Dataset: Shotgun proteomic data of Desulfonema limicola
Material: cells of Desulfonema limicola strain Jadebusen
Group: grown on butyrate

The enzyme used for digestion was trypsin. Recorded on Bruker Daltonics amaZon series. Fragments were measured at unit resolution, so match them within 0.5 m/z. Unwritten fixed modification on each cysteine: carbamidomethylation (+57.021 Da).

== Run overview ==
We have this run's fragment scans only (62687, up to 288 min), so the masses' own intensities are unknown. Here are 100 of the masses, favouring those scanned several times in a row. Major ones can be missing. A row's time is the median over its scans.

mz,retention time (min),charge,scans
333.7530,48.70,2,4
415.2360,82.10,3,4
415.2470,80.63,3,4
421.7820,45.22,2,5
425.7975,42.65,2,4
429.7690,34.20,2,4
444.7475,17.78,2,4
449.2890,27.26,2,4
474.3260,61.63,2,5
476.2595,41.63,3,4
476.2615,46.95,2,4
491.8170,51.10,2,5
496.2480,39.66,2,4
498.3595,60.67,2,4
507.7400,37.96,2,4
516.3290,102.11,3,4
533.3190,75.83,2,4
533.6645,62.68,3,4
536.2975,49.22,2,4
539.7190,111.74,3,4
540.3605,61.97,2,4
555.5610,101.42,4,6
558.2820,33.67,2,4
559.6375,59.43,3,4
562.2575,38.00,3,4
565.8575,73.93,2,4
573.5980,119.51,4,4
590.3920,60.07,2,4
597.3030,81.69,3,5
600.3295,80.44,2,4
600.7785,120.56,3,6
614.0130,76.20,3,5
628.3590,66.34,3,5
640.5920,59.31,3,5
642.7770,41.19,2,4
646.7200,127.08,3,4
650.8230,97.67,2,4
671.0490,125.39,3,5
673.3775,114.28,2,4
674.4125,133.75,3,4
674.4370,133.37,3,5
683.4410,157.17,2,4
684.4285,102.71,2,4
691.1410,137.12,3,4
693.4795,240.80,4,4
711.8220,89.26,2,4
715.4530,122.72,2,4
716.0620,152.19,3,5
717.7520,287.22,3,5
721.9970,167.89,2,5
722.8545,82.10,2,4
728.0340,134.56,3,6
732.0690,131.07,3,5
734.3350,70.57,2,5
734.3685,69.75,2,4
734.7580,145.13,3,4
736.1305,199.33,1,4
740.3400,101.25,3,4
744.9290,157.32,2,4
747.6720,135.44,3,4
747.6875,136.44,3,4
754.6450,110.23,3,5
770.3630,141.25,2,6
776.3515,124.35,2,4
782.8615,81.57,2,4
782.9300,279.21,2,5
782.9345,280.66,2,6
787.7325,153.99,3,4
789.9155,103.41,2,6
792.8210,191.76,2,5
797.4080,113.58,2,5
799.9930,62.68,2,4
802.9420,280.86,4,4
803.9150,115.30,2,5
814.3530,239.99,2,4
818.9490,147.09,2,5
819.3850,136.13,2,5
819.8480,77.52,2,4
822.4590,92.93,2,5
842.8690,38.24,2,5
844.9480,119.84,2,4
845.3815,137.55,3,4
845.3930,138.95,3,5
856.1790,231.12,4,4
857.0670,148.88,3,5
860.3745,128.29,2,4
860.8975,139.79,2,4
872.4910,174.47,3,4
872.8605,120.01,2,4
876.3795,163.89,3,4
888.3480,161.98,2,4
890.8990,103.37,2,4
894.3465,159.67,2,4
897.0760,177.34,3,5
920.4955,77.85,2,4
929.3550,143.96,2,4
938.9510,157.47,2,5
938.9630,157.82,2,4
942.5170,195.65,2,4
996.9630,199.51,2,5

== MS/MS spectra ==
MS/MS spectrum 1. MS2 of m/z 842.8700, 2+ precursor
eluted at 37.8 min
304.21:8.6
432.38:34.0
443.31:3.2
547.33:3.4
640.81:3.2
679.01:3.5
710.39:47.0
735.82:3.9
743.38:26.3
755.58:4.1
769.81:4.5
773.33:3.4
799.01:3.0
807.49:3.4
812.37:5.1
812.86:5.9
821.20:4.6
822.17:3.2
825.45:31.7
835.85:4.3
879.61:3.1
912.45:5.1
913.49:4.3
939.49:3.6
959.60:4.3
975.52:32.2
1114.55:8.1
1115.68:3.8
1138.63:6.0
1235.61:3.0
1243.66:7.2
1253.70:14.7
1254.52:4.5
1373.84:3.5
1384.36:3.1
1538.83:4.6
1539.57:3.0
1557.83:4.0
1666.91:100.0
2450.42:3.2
What each peak is: 710.39 = y5 | 432.38 = y3 | 975.52 = b9 | 825.45 = y6 | 743.38 = y12++ | 1253.70 = b11 | 1114.55 = y9 | 1243.66 = y10 | 1138.63 = b10 | 912.45 = y7 | 1538.83 = b13 | 1254.52 = b11 isotope | 755.58 = b7-H2O | 1115.68 = y9 isotope | 547.33 = y4 | 773.33 = b7 | 1235.61 = b11-H2O
Peptide call: AQIEETTSDYDREK [0.99]

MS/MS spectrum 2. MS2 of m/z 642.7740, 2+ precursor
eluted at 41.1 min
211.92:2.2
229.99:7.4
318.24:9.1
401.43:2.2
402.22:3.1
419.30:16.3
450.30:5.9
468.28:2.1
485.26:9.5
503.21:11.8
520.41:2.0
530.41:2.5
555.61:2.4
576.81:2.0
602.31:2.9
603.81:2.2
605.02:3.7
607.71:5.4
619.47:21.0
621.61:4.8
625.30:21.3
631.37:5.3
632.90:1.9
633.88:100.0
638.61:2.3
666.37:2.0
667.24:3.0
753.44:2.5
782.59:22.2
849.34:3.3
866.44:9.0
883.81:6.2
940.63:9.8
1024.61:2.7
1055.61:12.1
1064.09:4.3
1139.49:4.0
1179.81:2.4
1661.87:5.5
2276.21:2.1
What each peak is: 633.88 = precursor-H2O++ | 782.59 = y7 | 619.47 = y6 | 419.30 = y4 | 1055.61 = y10 | 503.21 = b5 | 940.63 = y9 | 485.26 = b5-H2O | 318.24 = y3 | 866.44 = b8 | 849.34 = b8-NH3 | 402.22 = b4 | 602.31 = y6-NH3 | 1024.61 = b10 | 753.44 = b7 | 401.43 = y4-H2O | 576.81 = y11-H2O++ | 666.37 = b6
Peptide call: NDDGTYSITGNK [0.99]

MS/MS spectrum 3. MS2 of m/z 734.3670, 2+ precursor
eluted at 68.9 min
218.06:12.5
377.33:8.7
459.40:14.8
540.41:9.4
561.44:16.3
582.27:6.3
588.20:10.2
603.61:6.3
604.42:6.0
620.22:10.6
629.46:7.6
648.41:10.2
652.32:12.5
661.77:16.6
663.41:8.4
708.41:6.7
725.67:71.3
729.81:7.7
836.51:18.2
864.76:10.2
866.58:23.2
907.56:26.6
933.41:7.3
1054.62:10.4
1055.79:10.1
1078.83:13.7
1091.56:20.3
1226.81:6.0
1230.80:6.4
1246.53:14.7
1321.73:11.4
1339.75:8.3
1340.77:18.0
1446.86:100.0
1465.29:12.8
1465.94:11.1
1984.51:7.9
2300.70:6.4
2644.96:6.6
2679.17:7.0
What each peak is: 725.67 = precursor-H2O++ | 907.56 = y8 | 1091.56 = b10 | 836.51 = y7 | 661.77 = b12++ or y12-H2O++ | 561.44 = b5 | 459.40 = y4-NH3 | 1321.73 = b12 | 1054.62 = y9 | 377.33 = y3 | 1339.75 = y12
Peptide call: KGEVFATMQVTEK [0.99]

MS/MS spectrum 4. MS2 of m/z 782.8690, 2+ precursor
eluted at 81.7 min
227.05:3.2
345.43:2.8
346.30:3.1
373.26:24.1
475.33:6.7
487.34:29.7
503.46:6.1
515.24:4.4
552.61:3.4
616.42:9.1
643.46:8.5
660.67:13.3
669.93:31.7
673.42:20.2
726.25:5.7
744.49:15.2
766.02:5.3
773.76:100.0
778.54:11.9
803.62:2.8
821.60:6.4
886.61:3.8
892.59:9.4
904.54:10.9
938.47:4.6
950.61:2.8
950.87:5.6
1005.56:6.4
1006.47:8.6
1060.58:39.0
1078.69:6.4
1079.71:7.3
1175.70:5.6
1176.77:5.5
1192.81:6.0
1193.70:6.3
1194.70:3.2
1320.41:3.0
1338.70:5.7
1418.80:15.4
What each peak is: 773.76 = precursor-H2O++ | 1060.58 = b10-H2O | 669.93 = y12++ | 487.34 = y4 | 373.26 = y3 | 673.42 = y6 | 1418.80 = b13 | 744.49 = y7 | 904.54 = y8 | 892.59 = b8 | 616.42 = y5 | 643.46 = b6-H2O | 1005.56 = y9 | 821.60 = b7 | 1078.69 = b10 | 503.46 = b4 | 1192.81 = b11 | 1338.70 = y12 | 886.61 = y8-H2O | 803.62 = b7-H2O
Peptide call: ILYIGTCAGENPEK [0.99]

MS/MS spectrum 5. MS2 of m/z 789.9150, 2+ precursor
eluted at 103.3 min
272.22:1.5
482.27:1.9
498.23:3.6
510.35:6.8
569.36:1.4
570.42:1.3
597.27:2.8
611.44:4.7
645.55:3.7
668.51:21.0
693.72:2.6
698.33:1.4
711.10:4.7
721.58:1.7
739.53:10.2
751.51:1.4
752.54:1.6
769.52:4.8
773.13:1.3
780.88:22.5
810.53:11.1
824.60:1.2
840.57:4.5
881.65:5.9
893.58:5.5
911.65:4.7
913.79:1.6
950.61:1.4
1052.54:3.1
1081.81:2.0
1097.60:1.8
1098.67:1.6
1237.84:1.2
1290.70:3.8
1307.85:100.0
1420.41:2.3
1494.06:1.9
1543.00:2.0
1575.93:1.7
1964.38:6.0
What each peak is: 1307.85 = y13 | 780.88 = precursor-H2O++ | 668.51 = y6 | 810.53 = y8 | 739.53 = y7 | 510.35 = y4 | 881.65 = y9 | 893.58 = b10-H2O | 769.52 = b8 | 911.65 = b10 | 711.10 = y14++ | 611.44 = y5 | 840.57 = b9 | 1290.70 = y13-NH3 | 645.55 = y13-H2O++ | 1052.54 = b12-NH3 | 272.22 = b3 | 950.61 = b11-H2O | 751.51 = b8-H2O
Peptide call: TGLPIDTAAAGTYTVK [0.99]

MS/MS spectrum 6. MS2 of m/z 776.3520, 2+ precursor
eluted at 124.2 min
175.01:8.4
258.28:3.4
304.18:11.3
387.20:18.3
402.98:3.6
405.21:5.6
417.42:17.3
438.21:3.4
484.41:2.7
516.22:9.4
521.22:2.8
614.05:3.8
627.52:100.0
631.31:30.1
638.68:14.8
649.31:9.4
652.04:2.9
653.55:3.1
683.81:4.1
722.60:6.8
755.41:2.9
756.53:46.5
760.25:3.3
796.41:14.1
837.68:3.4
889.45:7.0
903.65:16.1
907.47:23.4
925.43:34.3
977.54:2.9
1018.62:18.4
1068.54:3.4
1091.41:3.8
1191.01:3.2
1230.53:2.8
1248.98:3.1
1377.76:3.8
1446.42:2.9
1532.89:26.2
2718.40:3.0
What each peak is: 627.52 = y5 | 756.53 = y6 | 925.43 = b7 | 631.31 = b5-H2O | 907.47 = b7-H2O | 1018.62 = y8 | 387.20 = b3-H2O | 417.42 = y3 | 903.65 = y7 | 638.68 = y10++ | 796.41 = b6 | 304.18 = y2 | 516.22 = b4-H2O | 649.31 = b5 | 175.01 = y1 | 405.21 = b3 | 1377.76 = b11 | 1230.53 = b10-H2O
Peptide call: EFQEDFEPILER [0.99]

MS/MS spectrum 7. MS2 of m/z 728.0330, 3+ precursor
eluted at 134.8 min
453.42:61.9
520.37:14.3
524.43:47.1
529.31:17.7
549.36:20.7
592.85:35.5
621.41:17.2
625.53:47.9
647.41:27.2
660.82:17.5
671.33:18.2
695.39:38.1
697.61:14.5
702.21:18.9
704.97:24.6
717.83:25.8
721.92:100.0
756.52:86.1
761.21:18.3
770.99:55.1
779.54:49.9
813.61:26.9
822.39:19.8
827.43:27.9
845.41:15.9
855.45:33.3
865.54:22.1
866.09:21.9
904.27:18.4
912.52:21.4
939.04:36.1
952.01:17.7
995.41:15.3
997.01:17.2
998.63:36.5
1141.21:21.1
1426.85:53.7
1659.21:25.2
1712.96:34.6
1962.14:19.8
What each peak is: 756.52 = y6 | 453.42 = y3 | 1426.85 = b15 | 779.54 = b16++ | 625.53 = y5 | 524.43 = y4 | 998.63 = y9 | 939.04 = b19++ | 592.85 = b12++ | 827.43 = y7 | 704.97 = b15-H2O++ | 865.54 = b18++ | 549.36 = y10++ | 621.41 = b13++
Peptide call: SGKPVTTGDLEVGNAMTAFMR [0.99]

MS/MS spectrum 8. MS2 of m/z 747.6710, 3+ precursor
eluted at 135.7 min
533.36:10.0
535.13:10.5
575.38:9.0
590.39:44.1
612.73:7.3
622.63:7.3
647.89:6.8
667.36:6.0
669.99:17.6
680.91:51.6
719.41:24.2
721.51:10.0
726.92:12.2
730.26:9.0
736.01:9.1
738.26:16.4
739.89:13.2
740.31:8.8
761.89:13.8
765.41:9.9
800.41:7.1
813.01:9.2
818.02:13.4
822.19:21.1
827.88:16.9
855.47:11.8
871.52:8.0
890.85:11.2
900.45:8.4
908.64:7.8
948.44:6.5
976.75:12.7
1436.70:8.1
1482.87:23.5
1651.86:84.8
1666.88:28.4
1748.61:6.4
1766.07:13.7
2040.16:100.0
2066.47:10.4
What each peak is: 2040.16 = y16 | 1651.86 = b13 | 680.91 = y16+++ | 590.39 = y5 | 1666.88 = y13 | 719.41 = y6 | 761.89 = b12++ | 976.75 = b16++ | 890.85 = y14++ | 533.36 = y4 | 575.38 = b5 | 908.64 = b7 | 800.41 = y7-H2O | 647.89 = b10++ | 667.36 = y11++
Peptide call: SNPYIFWKEEEVEGGWDR [0.99]

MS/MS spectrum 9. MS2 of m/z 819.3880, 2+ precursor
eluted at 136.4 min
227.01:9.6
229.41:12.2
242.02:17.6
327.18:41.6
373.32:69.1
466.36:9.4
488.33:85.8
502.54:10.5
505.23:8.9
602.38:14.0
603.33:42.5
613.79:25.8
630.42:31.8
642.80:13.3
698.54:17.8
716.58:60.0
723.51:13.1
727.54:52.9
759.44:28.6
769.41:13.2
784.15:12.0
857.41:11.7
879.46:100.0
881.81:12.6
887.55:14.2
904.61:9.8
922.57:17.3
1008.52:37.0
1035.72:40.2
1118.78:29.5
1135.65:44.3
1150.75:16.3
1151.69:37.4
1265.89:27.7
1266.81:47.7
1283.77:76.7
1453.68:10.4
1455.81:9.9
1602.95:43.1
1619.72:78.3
What each peak is: 879.46 = y7 | 488.33 = y4 | 1283.77 = y10 | 373.32 = y3 | 716.58 = y6 | 727.54 = y12++ | 603.33 = y5 | 1035.72 = b9 | 1008.52 = y8 | 630.42 = b6 | 759.44 = b7 | 922.57 = b8 | 1150.75 = b10 | 602.38 = a6 | 784.15 = y13++ | 502.54 = b5 | 1453.68 = y12 | 904.61 = b8-H2O
Peptide call: ALGLFQEYIDDPEK [0.99]

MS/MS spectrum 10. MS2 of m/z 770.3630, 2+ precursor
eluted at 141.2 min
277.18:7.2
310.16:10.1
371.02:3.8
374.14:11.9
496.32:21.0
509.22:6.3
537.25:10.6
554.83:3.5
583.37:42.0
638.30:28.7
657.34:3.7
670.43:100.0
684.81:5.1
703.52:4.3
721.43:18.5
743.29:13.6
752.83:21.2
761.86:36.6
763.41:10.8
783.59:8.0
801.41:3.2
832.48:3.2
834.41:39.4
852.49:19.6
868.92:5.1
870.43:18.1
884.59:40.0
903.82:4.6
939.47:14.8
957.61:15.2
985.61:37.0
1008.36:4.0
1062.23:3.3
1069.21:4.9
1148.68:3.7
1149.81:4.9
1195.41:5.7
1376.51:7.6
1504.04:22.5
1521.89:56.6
What each peak is: 670.43 = y5 | 583.37 = y4 | 884.59 = y7 | 985.61 = y8 | 638.30 = b5-H2O | 496.32 = y3 | 852.49 = b7-H2O | 870.43 = b7 | 957.61 = b8 | 939.47 = b8-H2O | 374.14 = b3-H2O | 537.25 = b4-H2O | 310.16 = y2 | 783.59 = y6 | 277.18 = b2 | 1148.68 = y9
Peptide call: EFDYTTLSSWYK [0.99]

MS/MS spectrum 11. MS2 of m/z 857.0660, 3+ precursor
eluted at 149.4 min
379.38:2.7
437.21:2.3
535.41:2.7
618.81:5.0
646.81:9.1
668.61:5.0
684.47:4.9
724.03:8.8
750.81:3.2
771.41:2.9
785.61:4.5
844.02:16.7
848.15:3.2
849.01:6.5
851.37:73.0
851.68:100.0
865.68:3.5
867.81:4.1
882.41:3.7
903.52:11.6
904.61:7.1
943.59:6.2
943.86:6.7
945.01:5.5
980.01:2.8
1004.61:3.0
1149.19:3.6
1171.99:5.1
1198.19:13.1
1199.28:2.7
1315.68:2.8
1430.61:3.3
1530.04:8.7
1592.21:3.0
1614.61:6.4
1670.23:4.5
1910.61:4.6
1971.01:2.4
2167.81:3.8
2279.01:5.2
What each peak is: 851.37 = precursor-H2O+++ | 844.02 = b18-H2O++ | 1198.19 = b24++ | 903.52 = b19++ | 724.03 = b15++ | 1614.61 = y14 | 2279.01 = b23-NH3 | 618.81 = y11++ | 684.47 = b8 | 750.81 = y13++ | 771.41 = b9 | 1315.68 = b14-H2O | 437.21 = y3
Peptide call: SGAVAQGLSAINTYIGSNTPDDYVR [0.90]

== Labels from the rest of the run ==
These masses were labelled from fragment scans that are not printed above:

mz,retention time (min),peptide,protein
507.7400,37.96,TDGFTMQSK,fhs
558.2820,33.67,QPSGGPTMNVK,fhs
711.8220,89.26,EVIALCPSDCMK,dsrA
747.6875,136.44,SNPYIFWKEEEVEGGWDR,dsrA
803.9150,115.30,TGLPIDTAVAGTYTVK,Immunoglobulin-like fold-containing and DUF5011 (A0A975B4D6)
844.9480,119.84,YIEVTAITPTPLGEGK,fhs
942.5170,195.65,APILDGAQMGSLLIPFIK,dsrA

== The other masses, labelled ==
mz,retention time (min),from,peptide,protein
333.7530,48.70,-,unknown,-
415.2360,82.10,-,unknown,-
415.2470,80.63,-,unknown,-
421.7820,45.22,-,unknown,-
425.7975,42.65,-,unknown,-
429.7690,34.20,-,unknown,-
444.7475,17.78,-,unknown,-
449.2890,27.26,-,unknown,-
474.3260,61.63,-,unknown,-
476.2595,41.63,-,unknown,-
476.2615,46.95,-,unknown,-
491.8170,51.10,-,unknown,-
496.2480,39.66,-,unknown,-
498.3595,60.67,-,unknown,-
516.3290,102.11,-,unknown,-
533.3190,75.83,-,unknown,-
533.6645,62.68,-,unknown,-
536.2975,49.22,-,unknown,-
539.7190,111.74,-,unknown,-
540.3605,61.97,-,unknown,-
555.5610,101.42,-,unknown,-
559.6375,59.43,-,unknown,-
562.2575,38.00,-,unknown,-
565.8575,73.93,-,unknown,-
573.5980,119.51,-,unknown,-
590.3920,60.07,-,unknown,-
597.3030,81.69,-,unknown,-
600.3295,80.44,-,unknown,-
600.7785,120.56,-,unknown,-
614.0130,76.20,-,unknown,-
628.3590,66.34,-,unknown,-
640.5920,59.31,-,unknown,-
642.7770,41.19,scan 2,NDDGTYSITGNK,acdA4
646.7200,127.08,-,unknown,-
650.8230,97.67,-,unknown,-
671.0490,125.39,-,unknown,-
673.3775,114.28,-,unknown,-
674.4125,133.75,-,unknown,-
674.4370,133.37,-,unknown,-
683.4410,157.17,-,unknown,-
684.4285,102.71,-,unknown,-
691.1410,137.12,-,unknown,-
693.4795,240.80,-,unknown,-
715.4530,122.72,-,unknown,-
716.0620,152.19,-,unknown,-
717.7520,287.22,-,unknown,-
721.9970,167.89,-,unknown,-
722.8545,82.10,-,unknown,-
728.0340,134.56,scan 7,SGKPVTTGDLEVGNAMTAFMR,fhs
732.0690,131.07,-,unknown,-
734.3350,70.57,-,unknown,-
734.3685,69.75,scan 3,KGEVFATMQVTEK,sat
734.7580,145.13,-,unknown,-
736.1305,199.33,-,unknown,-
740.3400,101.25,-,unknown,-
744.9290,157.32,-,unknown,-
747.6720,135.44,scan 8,SNPYIFWKEEEVEGGWDR,dsrA
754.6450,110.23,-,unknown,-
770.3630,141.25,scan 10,EFDYTTLSSWYK,Terpenoid cyclase domain-containing protein (A0A975GID3)
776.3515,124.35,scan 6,EFQEDFEPILER,cdhC
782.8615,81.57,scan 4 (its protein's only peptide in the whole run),ILYIGTCAGENPEK,DsrE/F-like protein domain-containing protein (A0A975BC69) (rests on one peptide)
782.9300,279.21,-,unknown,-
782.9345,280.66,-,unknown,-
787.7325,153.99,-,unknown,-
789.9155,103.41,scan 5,TGLPIDTAAAGTYTVK,Immunoglobulin-like fold-containing and DUF5011 (A0A975B4D6)
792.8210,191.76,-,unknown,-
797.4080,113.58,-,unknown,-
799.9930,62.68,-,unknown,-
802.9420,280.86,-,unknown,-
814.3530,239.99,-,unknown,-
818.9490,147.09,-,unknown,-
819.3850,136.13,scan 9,ALGLFQEYIDDPEK,AMP binding domains-containing protein (A0A975GIX6)
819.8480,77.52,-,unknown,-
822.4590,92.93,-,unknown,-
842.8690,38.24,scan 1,AQIEETTSDYDREK,groL
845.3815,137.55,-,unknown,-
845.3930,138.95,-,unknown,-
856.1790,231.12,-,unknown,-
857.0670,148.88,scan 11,SGAVAQGLSAINTYIGSNTPDDYVR,aprA
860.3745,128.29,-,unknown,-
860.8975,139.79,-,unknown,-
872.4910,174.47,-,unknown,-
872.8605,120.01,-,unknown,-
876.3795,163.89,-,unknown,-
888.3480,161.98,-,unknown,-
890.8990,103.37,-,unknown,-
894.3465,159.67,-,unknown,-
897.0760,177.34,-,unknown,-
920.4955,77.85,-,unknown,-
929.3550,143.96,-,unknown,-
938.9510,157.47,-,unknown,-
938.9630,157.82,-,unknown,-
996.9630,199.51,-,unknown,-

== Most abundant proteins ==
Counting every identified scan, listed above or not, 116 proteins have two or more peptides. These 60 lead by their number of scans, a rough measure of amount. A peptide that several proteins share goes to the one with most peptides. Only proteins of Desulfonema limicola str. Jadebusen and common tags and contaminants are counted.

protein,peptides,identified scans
"Formate--tetrahydrofolate ligase (fhs, A0A975GHH4)",17,179
"Adenylylsulfate reductase, subunit alpha (aprA, A0A975GFM6)",22,116
"Chaperonin GroEL (groL, A0A975BD65)",22,96
"Sulfite reductase, dissimilatory-type, subunit alpha (dsrA, A0A975GFS2)",14,82
"ATP synthase subunit beta (atpD, A0A975B4D3)",17,58
"sulfate adenylyltransferase (sat, A0A975BEK4)",16,51
"ATP synthase subunit alpha (atpA, A0A975GEX2)",15,39
"Phospho-2-dehydro-3-deoxyheptonate aldolase (aroF3, A0A975BA40)",11,31
"Bifunctional protein FolD (folD, A0A975GHJ6)",8,29
"Quinone interacting membrane bound oxidoreductase, subunit B (qmoB, A0A975GFQ6)",12,27
"Acetyl-CoA decarbonylase/synthase complex, subunit delta (cdhD, A0A975B9A4)",10,20
"Immunoglobulin-like fold-containing and DUF5011 (dnl_07800, A0A975B4D6)",5,20
"Electron transfer flavoprotein, subunit alpha (etfA1, A0A975B9G1)",10,19
"AMP binding domains-containing protein (dnl_54330, A0A975GIX6)",8,19
"Acetyl-CoA decarbonylase/synthase complex, subunit gamma (cdhE, A0A975B8R6)",7,17
"Sulfite reductase, dissimilatory-type, subunit beta (dsrB, A0A975GFU4)",7,17
"Acyl-CoA dehydrogenase (acdA1, A0A975B665)",6,17
"Terpenoid cyclase domain-containing protein (dnl_46020, A0A975GID3)",8,16
"Acyl-CoA dehydrogenase (acdA4, A0A975BB68)",8,16
"Adenylylsulfate reductase, subunit beta (aprB, A0A975GFL4)",4,16
"Quinone interacting membrane bound oxidoreductase, subunit A (qmoA, A0A975GFN5)",9,15
"Uncharacterized protein (dnl_32720, A0A975GH24)",3,15
"Malate dehydrogenase (mdh, A0A975B9P4)",5,14
"Desulfoferrodoxin (dfx, A0A975B5G4)",4,14
"Large ribosomal subunit protein bL12 (rplL, A0A975B4V0)",7,13
"Probable transaldolase (fsaA, A0A975BBK4)",3,12
"Ig domain-containing protein (dnl_40960, A0A975GHS4)",7,11
"Carbon monoxide dehydrogenase (cdhA, A0A975B5C7)",5,11
"Immunoglobulin-like fold-containing (dnl_07820, A0A975B4D1)",4,11
"Chaperone protein DnaK (dnaK, A0A975GEU7)",8,10
"Fumarate hydratase class I (fumA, A0A975BB58)",6,10
"Ion-translocating oxidoreductase complex, subunit C (rnfC2, A0A975GG94)",6,10
"CO-methylating acetyl-CoA synthase (cdhC, A0A975B8J2)",6,9
"Enolase (eno, A0A975BAD1)",6,9
"Elongation factor Tu (tuf1, A0A975B4W2)",5,8
"Pterin-binding domain-containing protein (dnl_32590, A0A975B947)",5,8
"Ferritin-like domain-containing protein (dnl_45100, A0A975BBA7)",4,8
"Adenylate kinase (adk, A0A975BBR9)",3,8
"Phasin family protein (dnl_32750, A0A975B8S2)",2,8
"Methylenetetrahydrofolate reductase (dnl_57470, A0A975BD66)",6,7
"Pyruvate carboxylase subunit B, PycB-like (dnl_16480, A0A975GFN9)",5,6
"Small ribosomal subunit protein bS1 (rpsA1, A0A975B6P7)",4,6
"Succinate--CoA ligase [ADP-forming] subunit alpha (sucD, A0A975GFM0)",3,6
"Pre-peptidase C-terminal domain-containing protein (dnl_40510, A0A975GHN1)",2,6
"Methylmalonyl-CoA epimerase (mce, A0A975B602)",2,6
"Elongation factor G (fusA2, A0A975GGN0)",5,5
"Phosphoserine aminotransferase (serC, A0A975BB75)",4,5
"Ion-translocating oxidoreductase complex subunit G (rnfG2, A0A975B7E0)",4,5
"Pyruvate:ferredoxin oxidoreductase (por, A0A975B863)",3,5
"Dinitrogenase iron-molybdenum cofactor domain-containing protein (dnl_53040, A0A975GJC6)",3,5
"PilC beta-propeller domain-containing protein (dnl_55950, A0A975BDJ5)",4,4
"Pyridine nucleotide-disulfide oxidoreductase (dnl_49520, A0A975GIG6)",4,4
"3-methylmercaptopropionyl-CoA dehydrogenase (acdA3, A0A975BA48)",3,4
"Acetyl-CoA acetyltransferase (dnl_51930, A0A975BCR7)",3,4
"Bifunctional purine biosynthesis protein (purH, A0A975B8E9)",3,4
"TerD domain-containing protein (dnl_28430, A0A975B820)",3,4
"Pyridoxal 5'-phosphate synthase subunit PdxS (pdxS, A0A975GHM7)",3,4
"PspA/IM30 family protein (dnl_25360, A0A975B7Z3)",3,4
"Thioesterase superfamily protein (dnl_52400, A0A975BCV5)",3,4
"Sulfurtransferase TusA-like domain-containing protein (dnl_49540, A0A975BC05)",3,4